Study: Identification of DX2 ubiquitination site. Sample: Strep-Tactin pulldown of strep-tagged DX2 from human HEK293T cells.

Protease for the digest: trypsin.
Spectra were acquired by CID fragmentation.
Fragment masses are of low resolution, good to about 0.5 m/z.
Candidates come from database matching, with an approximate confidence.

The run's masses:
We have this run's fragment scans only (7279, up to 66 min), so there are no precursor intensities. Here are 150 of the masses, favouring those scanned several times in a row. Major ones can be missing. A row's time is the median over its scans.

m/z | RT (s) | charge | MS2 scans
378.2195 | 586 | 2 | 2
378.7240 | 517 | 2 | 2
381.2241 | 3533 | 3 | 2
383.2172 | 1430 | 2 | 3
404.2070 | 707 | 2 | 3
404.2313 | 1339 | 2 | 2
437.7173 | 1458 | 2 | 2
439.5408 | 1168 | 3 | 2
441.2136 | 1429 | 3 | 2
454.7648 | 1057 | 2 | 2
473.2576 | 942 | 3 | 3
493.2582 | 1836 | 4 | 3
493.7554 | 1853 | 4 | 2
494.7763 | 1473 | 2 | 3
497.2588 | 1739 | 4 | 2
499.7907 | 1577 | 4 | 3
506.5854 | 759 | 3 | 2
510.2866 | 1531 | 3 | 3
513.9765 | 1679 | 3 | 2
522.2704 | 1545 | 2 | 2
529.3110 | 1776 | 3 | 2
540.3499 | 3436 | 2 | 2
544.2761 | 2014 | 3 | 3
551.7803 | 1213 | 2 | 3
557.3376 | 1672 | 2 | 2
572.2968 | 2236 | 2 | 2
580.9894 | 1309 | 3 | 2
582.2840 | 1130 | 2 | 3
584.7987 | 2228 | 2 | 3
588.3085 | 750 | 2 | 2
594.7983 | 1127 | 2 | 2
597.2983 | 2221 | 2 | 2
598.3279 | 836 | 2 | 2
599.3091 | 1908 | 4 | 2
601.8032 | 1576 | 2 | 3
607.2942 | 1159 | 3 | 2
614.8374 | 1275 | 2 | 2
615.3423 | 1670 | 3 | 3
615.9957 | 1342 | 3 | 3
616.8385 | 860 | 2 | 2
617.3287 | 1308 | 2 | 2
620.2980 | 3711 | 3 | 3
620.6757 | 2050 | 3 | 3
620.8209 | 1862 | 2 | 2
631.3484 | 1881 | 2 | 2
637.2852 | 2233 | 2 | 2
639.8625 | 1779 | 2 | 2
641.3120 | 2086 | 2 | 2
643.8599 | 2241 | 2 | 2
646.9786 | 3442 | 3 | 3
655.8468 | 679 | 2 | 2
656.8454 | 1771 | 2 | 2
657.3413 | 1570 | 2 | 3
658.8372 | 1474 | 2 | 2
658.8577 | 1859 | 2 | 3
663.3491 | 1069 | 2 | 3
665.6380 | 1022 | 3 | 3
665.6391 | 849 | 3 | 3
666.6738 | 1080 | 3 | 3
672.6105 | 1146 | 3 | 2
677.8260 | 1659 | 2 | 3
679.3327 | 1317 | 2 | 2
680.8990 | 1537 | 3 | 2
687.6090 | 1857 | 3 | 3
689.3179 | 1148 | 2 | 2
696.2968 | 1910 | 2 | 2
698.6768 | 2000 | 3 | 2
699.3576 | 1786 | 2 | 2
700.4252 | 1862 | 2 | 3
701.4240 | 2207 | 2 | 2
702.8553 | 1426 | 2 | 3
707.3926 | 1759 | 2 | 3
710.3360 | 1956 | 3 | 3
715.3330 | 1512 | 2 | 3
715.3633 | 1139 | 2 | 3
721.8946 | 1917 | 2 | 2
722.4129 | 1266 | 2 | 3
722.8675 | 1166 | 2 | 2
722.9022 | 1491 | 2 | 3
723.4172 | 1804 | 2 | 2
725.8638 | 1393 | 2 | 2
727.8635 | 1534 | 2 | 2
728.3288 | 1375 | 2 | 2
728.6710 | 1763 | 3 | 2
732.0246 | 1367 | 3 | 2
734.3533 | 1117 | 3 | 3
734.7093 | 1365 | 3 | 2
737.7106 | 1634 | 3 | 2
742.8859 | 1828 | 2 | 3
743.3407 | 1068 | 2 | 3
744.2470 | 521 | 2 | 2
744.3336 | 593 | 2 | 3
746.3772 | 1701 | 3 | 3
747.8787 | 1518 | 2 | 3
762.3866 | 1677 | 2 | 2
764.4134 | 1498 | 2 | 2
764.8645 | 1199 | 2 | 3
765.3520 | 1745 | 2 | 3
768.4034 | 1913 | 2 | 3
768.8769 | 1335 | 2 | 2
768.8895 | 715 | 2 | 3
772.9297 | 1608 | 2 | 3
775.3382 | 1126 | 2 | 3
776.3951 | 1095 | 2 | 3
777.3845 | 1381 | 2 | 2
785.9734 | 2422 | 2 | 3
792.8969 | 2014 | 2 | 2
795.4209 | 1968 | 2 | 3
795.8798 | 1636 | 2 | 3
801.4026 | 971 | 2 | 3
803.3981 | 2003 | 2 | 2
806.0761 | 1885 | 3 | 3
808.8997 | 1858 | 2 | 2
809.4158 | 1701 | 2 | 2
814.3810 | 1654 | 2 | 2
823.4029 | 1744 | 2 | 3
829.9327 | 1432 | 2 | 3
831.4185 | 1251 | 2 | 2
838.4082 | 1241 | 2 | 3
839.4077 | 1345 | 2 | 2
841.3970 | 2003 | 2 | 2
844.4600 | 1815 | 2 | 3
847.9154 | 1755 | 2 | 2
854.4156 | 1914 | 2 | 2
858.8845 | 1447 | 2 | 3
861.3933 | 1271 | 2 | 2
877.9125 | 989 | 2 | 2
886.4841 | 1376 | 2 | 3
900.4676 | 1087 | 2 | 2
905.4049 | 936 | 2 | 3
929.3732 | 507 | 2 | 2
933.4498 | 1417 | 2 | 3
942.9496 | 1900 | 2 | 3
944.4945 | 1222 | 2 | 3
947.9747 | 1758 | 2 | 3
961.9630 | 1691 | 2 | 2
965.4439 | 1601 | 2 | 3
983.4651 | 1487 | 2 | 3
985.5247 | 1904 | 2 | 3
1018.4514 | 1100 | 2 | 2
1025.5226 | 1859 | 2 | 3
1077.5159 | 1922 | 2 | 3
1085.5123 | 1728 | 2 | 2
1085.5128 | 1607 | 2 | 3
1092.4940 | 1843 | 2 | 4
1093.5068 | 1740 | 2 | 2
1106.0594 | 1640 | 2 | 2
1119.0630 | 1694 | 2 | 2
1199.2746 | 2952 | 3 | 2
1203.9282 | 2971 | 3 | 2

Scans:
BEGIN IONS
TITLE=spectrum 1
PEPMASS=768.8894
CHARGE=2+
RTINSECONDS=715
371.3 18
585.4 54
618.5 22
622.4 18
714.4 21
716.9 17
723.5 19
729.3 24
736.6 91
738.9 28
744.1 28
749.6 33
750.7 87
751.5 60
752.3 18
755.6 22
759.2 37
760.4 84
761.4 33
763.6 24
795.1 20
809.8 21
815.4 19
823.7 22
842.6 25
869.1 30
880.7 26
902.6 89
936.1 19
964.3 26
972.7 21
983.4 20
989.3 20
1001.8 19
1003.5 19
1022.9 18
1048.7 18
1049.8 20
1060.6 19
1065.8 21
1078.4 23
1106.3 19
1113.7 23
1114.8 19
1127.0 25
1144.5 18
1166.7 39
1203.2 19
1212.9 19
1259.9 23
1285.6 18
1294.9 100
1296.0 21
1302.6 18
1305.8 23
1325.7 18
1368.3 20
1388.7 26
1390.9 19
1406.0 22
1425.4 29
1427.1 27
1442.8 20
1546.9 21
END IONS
Peak identities: [(371.3, "b3"), (585.4, "y5"), (618.5, "b5-NH3"), (714.4, "y6"), (760.4, "parent-H2O++"), (815.4, "y7"), (823.7, "b7"), (902.6, "y8"), (1065.8, "y9"), (1166.7, "y10"), (1294.9, "y11"), (1296.0, "y11 isotope"), (1390.9, "b12")]
Assignment: NKQTYSTEPNNLK [confident, 99%]
Protein: Large ribosomal subunit protein eL28 (RPL28, P46779)

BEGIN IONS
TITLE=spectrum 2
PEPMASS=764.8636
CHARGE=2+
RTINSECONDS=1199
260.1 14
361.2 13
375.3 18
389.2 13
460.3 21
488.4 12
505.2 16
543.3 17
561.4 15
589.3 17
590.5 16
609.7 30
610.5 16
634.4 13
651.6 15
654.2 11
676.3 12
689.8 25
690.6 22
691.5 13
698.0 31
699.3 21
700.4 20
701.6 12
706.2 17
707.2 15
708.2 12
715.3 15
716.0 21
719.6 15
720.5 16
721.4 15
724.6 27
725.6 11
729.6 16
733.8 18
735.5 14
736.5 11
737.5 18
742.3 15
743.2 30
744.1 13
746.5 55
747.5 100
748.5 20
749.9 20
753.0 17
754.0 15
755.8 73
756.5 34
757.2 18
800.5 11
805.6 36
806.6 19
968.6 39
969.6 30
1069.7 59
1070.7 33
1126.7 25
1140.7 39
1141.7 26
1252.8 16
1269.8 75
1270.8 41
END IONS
Peak identities: [(260.1, "b2"), (361.2, "a3"), (375.3, "y3"), (389.2, "b3"), (460.3, "b4"), (488.4, "y4"), (543.3, "b5-H2O"), (561.4, "b5"), (589.3, "y5"), (755.8, "parent-H2O++"), (805.6, "y7"), (806.6, "y7 isotope"), (968.6, "y8"), (969.6, "y8 isotope"), (1069.7, "y9"), (1070.7, "y9 isotope"), (1140.7, "y10"), (1141.7, "y10 isotope"), (1252.8, "y11-NH3"), (1269.8, "y11"), (1270.8, "y11 isotope")]
Assignment: VC[Carbamidomethyl]EATYDTTLVEK [confident, 99%]
Protein: Protein tyrosine phosphatase type IVA 1 (PTP4A1, Q93096)

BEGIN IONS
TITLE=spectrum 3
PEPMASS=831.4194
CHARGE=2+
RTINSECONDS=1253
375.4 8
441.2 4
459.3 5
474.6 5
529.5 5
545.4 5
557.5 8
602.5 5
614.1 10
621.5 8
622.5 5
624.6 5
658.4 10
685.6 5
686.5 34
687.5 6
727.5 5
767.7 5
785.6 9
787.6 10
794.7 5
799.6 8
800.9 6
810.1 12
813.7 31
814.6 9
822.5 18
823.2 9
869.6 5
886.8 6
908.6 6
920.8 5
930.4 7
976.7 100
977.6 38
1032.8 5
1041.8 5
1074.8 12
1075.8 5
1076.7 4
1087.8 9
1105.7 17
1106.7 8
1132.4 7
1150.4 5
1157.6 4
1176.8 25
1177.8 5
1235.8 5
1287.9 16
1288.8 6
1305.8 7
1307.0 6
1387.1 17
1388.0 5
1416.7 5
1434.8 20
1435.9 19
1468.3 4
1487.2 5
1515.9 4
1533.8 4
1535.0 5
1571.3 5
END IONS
Peak identities: [(375.4, "y3"), (474.6, "y4"), (529.5, "a5"), (557.5, "b5"), (621.5, "y5"), (658.4, "a6"), (686.5, "b6"), (687.5, "b6 isotope"), (767.7, "y13++"), (822.5, "parent-H2O++"), (976.7, "y8"), (977.6, "y8 isotope"), (1087.8, "y9-H2O"), (1105.7, "y9"), (1106.7, "y9 isotope"), (1176.8, "y10"), (1177.8, "y10 isotope"), (1287.9, "b11"), (1305.8, "y11"), (1434.8, "y12"), (1435.9, "y12 isotope"), (1533.8, "y13")]
Assignment: KVEEAEPEEFVVEK [confident, 99%]
Protein: Chromobox protein homolog 3 (CBX3, Q13185)

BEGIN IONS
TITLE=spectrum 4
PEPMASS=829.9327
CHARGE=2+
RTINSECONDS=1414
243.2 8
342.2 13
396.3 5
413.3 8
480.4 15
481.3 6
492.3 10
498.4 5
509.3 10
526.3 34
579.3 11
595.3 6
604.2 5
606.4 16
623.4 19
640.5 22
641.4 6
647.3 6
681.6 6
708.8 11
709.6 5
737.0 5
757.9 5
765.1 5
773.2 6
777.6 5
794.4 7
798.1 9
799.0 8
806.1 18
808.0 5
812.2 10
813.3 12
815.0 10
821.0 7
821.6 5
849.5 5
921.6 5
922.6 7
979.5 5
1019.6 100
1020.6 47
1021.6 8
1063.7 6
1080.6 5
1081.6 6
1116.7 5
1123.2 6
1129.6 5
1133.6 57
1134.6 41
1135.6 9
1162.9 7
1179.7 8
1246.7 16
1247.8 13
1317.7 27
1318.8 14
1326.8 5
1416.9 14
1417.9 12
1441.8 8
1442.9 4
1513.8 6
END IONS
Peak identities: [(243.2, "b2"), (342.2, "b3"), (396.3, "b4-NH3"), (413.3, "b4"), (480.4, "y4"), (481.3, "y4 isotope"), (498.4, "a5"), (509.3, "b5-NH3"), (526.3, "b5"), (579.3, "y5"), (623.4, "b6-NH3"), (640.5, "b6"), (641.4, "b6 isotope"), (773.2, "y14++"), (794.4, "y7"), (821.0, "parent-H2O++"), (922.6, "y8"), (979.5, "b9"), (1019.6, "y9"), (1020.6, "y9 isotope"), (1063.7, "b10-NH3"), (1080.6, "b10"), (1116.7, "y10-NH3"), (1133.6, "y10"), (1134.6, "y10 isotope"), (1179.7, "b11"), (1246.7, "y11"), (1247.8, "y11 isotope"), (1317.7, "y12"), (1318.8, "y12 isotope"), (1326.8, "b12"), (1416.9, "y13"), (1417.9, "y13 isotope"), (1441.8, "b13"), (1442.9, "b13 isotope")]
Assignment: NQVALNPQNTVFDAK [confident, 99%]
Protein: Heat shock 70 kDa protein 1A (HSPA1A, P0DMV8)

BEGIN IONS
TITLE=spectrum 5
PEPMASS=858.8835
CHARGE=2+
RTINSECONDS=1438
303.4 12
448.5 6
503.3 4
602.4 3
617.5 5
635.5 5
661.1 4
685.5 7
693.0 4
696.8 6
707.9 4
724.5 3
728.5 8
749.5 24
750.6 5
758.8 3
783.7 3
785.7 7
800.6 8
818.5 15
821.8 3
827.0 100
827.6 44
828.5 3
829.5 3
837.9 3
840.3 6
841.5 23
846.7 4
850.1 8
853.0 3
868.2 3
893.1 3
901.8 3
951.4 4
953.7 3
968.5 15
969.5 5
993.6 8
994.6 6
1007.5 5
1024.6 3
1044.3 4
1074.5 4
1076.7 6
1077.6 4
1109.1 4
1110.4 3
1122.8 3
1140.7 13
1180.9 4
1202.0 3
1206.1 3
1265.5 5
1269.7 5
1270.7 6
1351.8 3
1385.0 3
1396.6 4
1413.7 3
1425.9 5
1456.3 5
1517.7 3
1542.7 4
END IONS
Peak identities: [(303.4, "y2"), (503.3, "y4"), (602.4, "y5"), (635.5, "y10++"), (693.0, "y11++"), (724.5, "b6"), (728.5, "y12++"), (749.5, "y6"), (750.6, "y6 isotope"), (850.1, "parent-H2O++"), (951.4, "b8-NH3"), (968.5, "b8"), (969.5, "b8 isotope"), (993.6, "y8"), (994.6, "y8 isotope"), (1140.7, "y9"), (1269.7, "y10"), (1396.6, "b12-H2O"), (1542.7, "b13")]
Assignment: FNADEFEDM[Oxidation]VAEKR [confident, 99%]
Protein: Large ribosomal subunit protein uL16 (RPL10, P27635)

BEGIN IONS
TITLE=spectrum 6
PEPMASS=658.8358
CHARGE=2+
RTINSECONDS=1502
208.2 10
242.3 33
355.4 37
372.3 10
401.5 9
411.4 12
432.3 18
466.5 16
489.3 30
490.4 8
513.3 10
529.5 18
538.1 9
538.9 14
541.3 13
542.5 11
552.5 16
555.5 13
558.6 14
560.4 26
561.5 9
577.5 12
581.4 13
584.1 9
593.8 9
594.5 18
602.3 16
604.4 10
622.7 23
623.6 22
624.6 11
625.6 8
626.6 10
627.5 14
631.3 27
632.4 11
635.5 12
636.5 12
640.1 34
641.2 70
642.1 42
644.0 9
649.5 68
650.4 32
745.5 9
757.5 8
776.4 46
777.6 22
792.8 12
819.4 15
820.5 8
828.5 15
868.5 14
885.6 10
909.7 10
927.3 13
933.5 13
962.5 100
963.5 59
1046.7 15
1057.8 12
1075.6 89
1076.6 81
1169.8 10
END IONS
Peak identities: [(242.3, "b2"), (355.4, "b3"), (432.3, "y3"), (489.3, "y4"), (490.4, "y4 isotope"), (513.3, "a4"), (541.3, "b4"), (560.4, "y5"), (561.5, "y5 isotope"), (602.3, "y10++"), (649.5, "parent-H2O++"), (757.5, "b6"), (776.4, "y7"), (777.6, "y7 isotope"), (828.5, "b7"), (868.5, "b8-NH3"), (885.6, "b8"), (962.5, "y8"), (963.5, "y8 isotope"), (1075.6, "y9")]
Assignment: LQIWDTAGQER [tentative, 50%]; else LQLWDTAGQER [tentative, 50%]
Protein: Ras-related protein Rab-14 (RAB14, P61106) (or a close relative)

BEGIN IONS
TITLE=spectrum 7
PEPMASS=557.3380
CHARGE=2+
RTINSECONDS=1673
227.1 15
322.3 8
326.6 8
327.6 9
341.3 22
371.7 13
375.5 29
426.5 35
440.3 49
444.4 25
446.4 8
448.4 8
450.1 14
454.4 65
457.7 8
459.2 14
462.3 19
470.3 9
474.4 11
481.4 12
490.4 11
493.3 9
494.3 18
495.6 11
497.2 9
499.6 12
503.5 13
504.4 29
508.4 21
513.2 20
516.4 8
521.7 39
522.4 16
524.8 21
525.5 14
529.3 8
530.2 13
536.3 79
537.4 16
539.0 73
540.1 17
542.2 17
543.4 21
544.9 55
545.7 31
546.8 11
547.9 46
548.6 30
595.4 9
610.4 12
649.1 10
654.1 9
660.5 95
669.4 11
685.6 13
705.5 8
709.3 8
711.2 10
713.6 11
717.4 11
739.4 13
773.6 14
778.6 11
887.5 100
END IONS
Peak identities: [(227.1, "b2"), (341.3, "b3"), (375.5, "y3"), (444.4, "y8++"), (454.4, "b4"), (504.4, "y4"), (543.4, "y5-H2O"), (547.9, "parent-H2O++"), (610.4, "b6"), (660.5, "y6"), (739.4, "b7"), (773.6, "y7"), (887.5, "y8")]
Assignment: LINLVGESLR [fairly confident, 95%]
Protein: Large proline-rich protein BAG6 (BAG6, P46379)

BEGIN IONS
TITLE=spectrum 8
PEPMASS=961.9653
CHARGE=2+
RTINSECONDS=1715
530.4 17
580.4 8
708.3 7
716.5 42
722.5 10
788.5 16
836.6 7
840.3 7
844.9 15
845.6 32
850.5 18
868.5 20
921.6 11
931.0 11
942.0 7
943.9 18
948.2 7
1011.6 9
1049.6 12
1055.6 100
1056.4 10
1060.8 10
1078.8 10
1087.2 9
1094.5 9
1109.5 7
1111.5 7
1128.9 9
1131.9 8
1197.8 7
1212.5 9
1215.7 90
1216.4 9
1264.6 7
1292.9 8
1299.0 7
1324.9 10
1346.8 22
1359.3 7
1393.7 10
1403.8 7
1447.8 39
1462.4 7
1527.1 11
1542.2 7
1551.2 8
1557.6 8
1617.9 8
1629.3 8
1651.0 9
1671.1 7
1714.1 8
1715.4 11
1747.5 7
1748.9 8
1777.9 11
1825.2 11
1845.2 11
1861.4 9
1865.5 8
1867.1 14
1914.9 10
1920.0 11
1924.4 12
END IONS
Peak identities: [(530.4, "y5"), (708.3, "b6"), (716.5, "y7"), (788.5, "y14++"), (845.6, "y8"), (850.5, "b7-H2O"), (868.5, "b7"), (1055.6, "y10"), (1056.4, "y10 isotope"), (1197.8, "y11-H2O"), (1215.7, "y11"), (1264.6, "b11"), (1346.8, "y12"), (1393.7, "b12"), (1447.8, "y13"), (1748.9, "b16")]
Assignment: FSIQTMC[Carbamidomethyl]PIEGEGNIAR [confident, 99%]
Protein: Aminoacyl tRNA synthase complex-interacting multifunctional protein 2 (AIMP2, Q13155)

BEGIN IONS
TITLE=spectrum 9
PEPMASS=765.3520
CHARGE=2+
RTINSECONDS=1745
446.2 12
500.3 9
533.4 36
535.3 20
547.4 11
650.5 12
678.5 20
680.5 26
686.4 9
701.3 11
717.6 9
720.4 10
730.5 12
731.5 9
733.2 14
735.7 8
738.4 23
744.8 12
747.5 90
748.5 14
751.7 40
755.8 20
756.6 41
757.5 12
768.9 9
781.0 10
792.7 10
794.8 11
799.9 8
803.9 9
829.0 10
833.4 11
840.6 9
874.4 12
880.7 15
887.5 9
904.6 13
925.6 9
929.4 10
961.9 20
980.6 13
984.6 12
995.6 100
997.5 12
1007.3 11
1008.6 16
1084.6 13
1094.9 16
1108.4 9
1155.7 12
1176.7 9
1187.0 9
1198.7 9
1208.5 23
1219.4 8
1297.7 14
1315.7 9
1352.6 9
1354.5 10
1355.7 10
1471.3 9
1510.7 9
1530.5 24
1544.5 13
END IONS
Peak identities: [(446.2, "y4"), (533.4, "y5"), (535.3, "b5"), (650.5, "b6"), (678.5, "y12++"), (680.5, "y6"), (751.7, "y7"), (756.6, "parent-H2O++"), (833.4, "b8-NH3"), (880.7, "y8"), (980.6, "b9-NH3"), (995.6, "y9"), (997.5, "b9"), (1084.6, "b10"), (1094.9, "y10"), (1208.5, "y11")]
Assignment: SSM[Oxidation]NVDEAFSSLAR [confident, 99%]
Protein: Ras-related protein Rab-13 (RAB13, P51153)

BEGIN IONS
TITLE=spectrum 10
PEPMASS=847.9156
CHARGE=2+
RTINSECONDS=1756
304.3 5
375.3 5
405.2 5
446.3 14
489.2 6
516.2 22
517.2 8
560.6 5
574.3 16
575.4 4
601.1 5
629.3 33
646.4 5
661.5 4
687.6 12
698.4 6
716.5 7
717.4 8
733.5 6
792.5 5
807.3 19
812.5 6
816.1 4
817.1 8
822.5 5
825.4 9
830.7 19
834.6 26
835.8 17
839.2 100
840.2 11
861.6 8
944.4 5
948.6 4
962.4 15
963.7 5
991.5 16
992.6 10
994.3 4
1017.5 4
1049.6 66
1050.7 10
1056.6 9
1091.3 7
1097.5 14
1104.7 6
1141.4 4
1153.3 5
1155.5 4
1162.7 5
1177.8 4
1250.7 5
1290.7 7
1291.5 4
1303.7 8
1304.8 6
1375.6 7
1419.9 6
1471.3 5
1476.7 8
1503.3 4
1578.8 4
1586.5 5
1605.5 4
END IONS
Peak identities: [(304.3, "y2"), (375.3, "y3"), (405.2, "b3"), (446.3, "y4"), (516.2, "b4-NH3"), (517.2, "b4-NH3 isotope"), (574.3, "y5"), (575.4, "y5 isotope"), (629.3, "b5-NH3"), (646.4, "b5"), (687.6, "y6"), (716.5, "b6-NH3"), (733.5, "b6"), (834.6, "y7"), (839.2, "parent-H2O++"), (861.6, "b7"), (962.4, "y8"), (991.5, "b8-NH3"), (992.6, "b8-NH3 isotope"), (1049.6, "y9"), (1050.7, "y9 isotope"), (1104.7, "b9-NH3"), (1162.7, "y10"), (1290.7, "y11"), (1291.5, "y11 isotope"), (1303.7, "b11-NH3"), (1304.8, "b11-NH3 isotope"), (1419.9, "y12")]
Assignment: QM[Oxidation]EQISQFLQAAER [confident, 99%]
Protein: Transgelin-2 (TAGLN2, P37802)

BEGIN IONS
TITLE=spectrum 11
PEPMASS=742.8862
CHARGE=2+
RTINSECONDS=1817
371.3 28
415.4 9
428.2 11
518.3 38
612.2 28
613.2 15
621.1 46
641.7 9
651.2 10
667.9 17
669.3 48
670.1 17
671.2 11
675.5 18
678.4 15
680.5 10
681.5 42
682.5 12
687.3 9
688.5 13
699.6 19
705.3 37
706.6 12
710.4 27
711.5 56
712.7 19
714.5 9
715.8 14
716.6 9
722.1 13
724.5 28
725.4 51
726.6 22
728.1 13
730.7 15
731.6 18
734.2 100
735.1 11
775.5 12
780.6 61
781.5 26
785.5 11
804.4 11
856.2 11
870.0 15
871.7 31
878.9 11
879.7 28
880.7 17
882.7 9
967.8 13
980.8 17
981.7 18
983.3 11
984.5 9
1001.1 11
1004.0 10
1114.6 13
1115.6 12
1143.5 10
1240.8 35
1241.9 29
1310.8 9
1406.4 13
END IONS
Peak identities: [(371.3, "y3"), (518.3, "y4"), (621.1, "y10++"), (669.3, "y11++"), (681.5, "y5"), (682.5, "y5 isotope"), (687.3, "b6-H2O"), (705.3, "b6"), (734.2, "parent-H2O++"), (780.6, "y6"), (781.5, "y6 isotope"), (804.4, "b7"), (879.7, "y7"), (880.7, "y7 isotope"), (980.8, "y8"), (1114.6, "b9"), (1143.5, "y9"), (1240.8, "y10"), (1241.9, "y10 isotope"), (1310.8, "b11")]
Assignment: M[Oxidation]PPYTVVYFPVR [confident, 99%]
Protein: Glutathione S-transferase P (GSTP1, P09211)

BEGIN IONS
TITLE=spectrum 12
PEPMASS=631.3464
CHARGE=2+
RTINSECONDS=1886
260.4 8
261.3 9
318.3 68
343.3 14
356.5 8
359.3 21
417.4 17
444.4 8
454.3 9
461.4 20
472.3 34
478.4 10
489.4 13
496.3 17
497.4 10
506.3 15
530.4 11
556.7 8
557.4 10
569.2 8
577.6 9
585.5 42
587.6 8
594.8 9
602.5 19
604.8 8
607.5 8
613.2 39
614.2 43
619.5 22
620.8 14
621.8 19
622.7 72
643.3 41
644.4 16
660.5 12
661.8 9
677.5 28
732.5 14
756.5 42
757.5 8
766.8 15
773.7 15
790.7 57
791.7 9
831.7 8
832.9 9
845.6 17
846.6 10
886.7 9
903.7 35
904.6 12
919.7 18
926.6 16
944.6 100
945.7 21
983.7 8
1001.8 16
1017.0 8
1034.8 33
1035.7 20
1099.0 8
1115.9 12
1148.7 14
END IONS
Peak identities: [(261.3, "y2"), (318.3, "y3"), (359.3, "b4"), (417.4, "y4"), (444.4, "a5"), (454.3, "b5-H2O"), (472.3, "b5"), (530.4, "y5"), (557.4, "a6"), (585.5, "b6"), (622.7, "parent-H2O++"), (660.5, "y6-NH3"), (677.5, "y6"), (732.5, "b7"), (790.7, "y7"), (791.7, "y7 isotope"), (845.6, "b8"), (846.6, "b8 isotope"), (903.7, "y8"), (904.6, "y8 isotope"), (926.6, "b9-H2O"), (944.6, "b9"), (945.7, "b9 isotope"), (983.7, "b10-H2O"), (1001.8, "b10")]
Assignment: GSDVIIM[Oxidation]LVGNK [confident, 99%]
Protein: Ras-related protein Rab-6A (RAB6A, P20340) (or a close relative)

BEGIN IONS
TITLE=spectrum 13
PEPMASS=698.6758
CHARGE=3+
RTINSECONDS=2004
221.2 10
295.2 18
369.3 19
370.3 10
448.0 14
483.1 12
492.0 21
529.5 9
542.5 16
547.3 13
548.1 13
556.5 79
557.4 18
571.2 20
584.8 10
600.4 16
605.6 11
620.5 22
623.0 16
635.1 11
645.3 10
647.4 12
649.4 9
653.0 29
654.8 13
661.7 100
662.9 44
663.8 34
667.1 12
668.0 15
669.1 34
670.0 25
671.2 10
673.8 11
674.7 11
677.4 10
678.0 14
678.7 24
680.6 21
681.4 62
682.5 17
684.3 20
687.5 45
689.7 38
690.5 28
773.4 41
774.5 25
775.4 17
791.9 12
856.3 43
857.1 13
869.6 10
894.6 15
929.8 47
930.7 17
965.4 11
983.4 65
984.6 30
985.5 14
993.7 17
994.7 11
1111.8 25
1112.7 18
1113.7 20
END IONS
Peak identities: [(492.0, "b9++"), (556.5, "b10++"), (661.7, "b12++"), (773.4, "y6"), (774.5, "y6 isotope"), (791.9, "b14++"), (856.3, "b15++"), (869.6, "b8"), (929.8, "b16++"), (983.4, "y8"), (984.6, "y8 isotope"), (1111.8, "b10")]
Assignment: TNGKEPELLEPIPYEFM[Oxidation]A [fairly confident, 90%]
Protein: Large ribosomal subunit protein eL21 (RPL21, P46778)

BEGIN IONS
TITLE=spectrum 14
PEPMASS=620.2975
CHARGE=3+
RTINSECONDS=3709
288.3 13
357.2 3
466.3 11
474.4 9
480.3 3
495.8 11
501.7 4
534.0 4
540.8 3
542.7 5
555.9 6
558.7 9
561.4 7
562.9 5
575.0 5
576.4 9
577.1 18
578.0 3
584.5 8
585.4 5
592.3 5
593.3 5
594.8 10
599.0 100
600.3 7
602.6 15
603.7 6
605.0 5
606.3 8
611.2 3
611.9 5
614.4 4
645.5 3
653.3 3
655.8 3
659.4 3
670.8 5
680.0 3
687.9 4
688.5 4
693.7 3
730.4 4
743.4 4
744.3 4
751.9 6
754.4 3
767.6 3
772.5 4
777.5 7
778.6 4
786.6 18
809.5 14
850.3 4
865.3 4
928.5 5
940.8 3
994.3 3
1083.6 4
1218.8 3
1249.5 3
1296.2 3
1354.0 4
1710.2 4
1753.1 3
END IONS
Peak identities: [(288.3, "y2"), (357.2, "b3"), (466.3, "y7++"), (495.8, "y12-H2O+++"), (577.1, "y14-H2O+++ or y14-NH3+++"), (594.8, "y9++"), (653.3, "b6-H2O"), (659.4, "y10++"), (687.9, "y11++"), (751.9, "y12++"), (786.6, "b13++"), (809.5, "y13++"), (928.5, "b8")]
Assignment: [Acetyl]-AQDQGEKENPM[Oxidation]RELR [fairly confident, 85%]
Protein: Large ribosomal subunit protein uL5 (RPL11, P62913)

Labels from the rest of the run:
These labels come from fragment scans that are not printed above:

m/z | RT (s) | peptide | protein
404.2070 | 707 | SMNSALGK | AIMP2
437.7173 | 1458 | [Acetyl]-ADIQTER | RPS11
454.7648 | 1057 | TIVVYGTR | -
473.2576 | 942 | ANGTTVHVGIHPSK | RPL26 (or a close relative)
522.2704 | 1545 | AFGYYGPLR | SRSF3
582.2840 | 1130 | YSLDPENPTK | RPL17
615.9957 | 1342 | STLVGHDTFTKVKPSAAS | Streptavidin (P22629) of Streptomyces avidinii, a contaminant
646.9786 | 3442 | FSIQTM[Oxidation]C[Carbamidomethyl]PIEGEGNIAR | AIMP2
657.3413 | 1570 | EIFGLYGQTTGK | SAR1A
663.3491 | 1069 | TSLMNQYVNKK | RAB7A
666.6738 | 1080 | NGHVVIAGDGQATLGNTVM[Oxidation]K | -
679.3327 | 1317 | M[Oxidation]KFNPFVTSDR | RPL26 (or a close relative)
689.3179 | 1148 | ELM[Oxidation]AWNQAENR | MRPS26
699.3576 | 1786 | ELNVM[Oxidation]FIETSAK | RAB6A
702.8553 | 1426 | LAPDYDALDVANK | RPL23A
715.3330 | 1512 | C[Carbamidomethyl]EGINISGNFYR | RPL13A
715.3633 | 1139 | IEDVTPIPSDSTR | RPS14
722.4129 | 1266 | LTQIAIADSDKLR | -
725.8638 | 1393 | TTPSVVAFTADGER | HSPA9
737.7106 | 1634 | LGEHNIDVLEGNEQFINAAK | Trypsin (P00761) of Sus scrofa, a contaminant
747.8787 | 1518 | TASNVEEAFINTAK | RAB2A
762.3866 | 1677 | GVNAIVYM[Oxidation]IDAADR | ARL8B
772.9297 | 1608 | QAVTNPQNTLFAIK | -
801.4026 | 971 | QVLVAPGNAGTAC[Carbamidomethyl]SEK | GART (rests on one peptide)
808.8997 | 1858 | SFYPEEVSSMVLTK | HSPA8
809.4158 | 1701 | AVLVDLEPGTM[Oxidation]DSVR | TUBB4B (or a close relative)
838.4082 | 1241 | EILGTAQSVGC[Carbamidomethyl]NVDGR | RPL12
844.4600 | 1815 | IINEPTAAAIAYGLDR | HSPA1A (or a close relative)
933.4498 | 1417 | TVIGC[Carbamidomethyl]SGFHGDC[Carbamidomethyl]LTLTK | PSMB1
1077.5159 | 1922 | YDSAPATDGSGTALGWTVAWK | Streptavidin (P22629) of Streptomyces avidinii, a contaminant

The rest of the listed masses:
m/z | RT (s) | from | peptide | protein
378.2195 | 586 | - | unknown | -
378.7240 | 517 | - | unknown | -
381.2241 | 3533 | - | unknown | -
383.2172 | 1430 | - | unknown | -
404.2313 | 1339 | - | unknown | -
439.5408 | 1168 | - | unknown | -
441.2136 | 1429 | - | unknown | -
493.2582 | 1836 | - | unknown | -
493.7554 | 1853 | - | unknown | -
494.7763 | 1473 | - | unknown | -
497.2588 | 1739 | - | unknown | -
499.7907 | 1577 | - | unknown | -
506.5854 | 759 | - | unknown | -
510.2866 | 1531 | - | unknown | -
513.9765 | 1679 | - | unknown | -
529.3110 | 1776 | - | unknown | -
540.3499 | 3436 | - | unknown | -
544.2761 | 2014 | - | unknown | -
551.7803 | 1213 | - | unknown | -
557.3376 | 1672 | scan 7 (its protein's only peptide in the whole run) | LINLVGESLR | BAG6 (rests on one peptide)
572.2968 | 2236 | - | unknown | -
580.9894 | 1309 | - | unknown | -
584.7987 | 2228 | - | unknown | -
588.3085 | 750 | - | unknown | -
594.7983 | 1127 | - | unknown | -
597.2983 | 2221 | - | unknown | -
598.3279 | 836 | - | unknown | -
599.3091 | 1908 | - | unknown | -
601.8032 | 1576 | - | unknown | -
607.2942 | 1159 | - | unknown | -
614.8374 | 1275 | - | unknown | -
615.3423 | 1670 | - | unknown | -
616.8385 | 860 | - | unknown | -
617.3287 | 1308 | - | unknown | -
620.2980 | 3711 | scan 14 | [Acetyl]-AQDQGEKENPM[Oxidation]RELR | RPL11
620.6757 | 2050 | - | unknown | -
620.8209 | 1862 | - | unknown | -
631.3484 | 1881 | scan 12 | GSDVIIM[Oxidation]LVGNK | RAB6A (or a close relative)
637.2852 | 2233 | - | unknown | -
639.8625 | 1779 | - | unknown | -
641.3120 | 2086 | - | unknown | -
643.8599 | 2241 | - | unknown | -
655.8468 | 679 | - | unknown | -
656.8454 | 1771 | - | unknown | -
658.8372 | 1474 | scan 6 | LQIWDTAGQER (I or L uncertain) | RAB14 (or a close relative)
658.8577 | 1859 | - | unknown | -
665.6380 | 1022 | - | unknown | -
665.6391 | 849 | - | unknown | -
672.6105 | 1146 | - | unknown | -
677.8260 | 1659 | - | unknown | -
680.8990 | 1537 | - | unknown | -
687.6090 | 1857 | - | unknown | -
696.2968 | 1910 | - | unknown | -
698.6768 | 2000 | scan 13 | TNGKEPELLEPIPYEFM[Oxidation]A | RPL21
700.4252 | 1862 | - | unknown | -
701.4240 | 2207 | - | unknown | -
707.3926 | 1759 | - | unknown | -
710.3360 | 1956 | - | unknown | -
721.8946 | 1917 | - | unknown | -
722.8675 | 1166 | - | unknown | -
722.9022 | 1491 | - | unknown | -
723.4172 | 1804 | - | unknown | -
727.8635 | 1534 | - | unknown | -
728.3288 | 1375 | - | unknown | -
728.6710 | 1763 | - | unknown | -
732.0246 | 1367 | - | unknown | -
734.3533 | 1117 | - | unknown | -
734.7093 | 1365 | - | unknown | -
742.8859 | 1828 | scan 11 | M[Oxidation]PPYTVVYFPVR | GSTP1
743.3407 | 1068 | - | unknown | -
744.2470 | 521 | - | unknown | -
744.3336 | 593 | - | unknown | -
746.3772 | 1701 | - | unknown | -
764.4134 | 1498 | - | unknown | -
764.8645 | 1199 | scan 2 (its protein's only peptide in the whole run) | VC[Carbamidomethyl]EATYDTTLVEK | PTP4A1 (rests on one peptide)
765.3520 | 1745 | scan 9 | SSM[Oxidation]NVDEAFSSLAR | RAB13
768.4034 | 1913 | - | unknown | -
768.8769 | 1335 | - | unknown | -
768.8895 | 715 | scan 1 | NKQTYSTEPNNLK | RPL28
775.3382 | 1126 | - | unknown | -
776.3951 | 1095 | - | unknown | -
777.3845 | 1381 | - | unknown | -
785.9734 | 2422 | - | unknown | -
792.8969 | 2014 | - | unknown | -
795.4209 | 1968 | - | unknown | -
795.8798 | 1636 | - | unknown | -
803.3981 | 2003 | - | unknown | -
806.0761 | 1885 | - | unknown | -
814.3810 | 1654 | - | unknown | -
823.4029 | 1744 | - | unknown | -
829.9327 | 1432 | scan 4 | NQVALNPQNTVFDAK | HSPA1A
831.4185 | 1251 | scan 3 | KVEEAEPEEFVVEK | CBX3
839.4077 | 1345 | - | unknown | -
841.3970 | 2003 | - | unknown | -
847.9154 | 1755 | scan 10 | QM[Oxidation]EQISQFLQAAER | TAGLN2
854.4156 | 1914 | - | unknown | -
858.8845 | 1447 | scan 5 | FNADEFEDM[Oxidation]VAEKR | RPL10
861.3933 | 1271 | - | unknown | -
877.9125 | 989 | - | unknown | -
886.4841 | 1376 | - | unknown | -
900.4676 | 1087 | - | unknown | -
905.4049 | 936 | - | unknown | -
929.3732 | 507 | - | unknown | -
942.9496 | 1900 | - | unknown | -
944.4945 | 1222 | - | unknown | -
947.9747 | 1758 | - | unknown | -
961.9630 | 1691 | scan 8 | FSIQTMC[Carbamidomethyl]PIEGEGNIAR | AIMP2
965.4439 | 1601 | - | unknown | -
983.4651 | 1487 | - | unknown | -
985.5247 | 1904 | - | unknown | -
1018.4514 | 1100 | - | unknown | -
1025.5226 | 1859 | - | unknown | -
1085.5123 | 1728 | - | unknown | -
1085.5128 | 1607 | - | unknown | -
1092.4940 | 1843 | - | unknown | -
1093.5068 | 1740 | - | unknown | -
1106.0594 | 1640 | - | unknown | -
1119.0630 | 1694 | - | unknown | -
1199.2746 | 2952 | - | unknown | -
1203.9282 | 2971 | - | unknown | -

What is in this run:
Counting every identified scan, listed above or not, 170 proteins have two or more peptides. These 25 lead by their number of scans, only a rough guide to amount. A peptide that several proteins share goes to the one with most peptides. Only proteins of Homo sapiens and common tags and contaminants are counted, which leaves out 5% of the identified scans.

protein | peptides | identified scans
Streptavidin (P22629, Streptomyces avidinii), a common contaminant | 7 | 40
Aminoacyl tRNA synthase complex-interacting multifunctional protein 2 (AIMP2, Q13155) | 13 | 35
Ras-related protein Rab-14 (RAB14, P61106) | 10 | 22
Large ribosomal subunit protein uL16 (RPL10, P27635) | 8 | 22
Tubulin beta chain (TUBB, P07437) | 11 | 19
Heat shock 70 kDa protein 1A (HSPA1A, P0DMV8) | 13 | 18
Large ribosomal subunit protein eL20 (RPL18A, Q02543) | 11 | 17
Large ribosomal subunit protein uL5 (RPL11, P62913) | 9 | 16
Large ribosomal subunit protein uL24 (RPL26, P61254) | 8 | 16
Small ribosomal subunit protein uS17 (RPS11, P62280) | 10 | 15
Ras-related protein Rab-6A (RAB6A, P20340) | 8 | 15
Small ribosomal subunit protein uS4 (RPS9, P46781) | 12 | 14
Tubulin alpha-1A chain (TUBA1A, Q71U36) (or a close relative) | 9 | 14
Aminoacyl tRNA synthase complex-interacting multifunctional protein 1 (AIMP1, Q12904) | 8 | 14
Peroxiredoxin-1 (PRDX1, Q06830) | 11 | 13
Ras-related protein Rab-2A (RAB2A, P61019) | 10 | 12
Large ribosomal subunit protein eL21 (RPL21, P46778) | 8 | 12
Large ribosomal subunit protein eL24 (RPL24, P83731) | 7 | 12
Ras-related protein Rab-7a (RAB7A, P51149) | 9 | 11
Large ribosomal subunit protein uL22 (RPL17, P18621) | 7 | 11
Eukaryotic translation elongation factor 1 epsilon-1 (EEF1E1, O43324) | 8 | 10
Proteasome subunit beta type-5 (PSMB5, P28074) | 7 | 10
Ras-related protein Rab-5C (RAB5C, P51148) | 7 | 10
Large ribosomal subunit protein uL6 (RPL9, P32969) | 6 | 10
Ras-related protein Rab-1A (RAB1A, P62820) | 8 | 9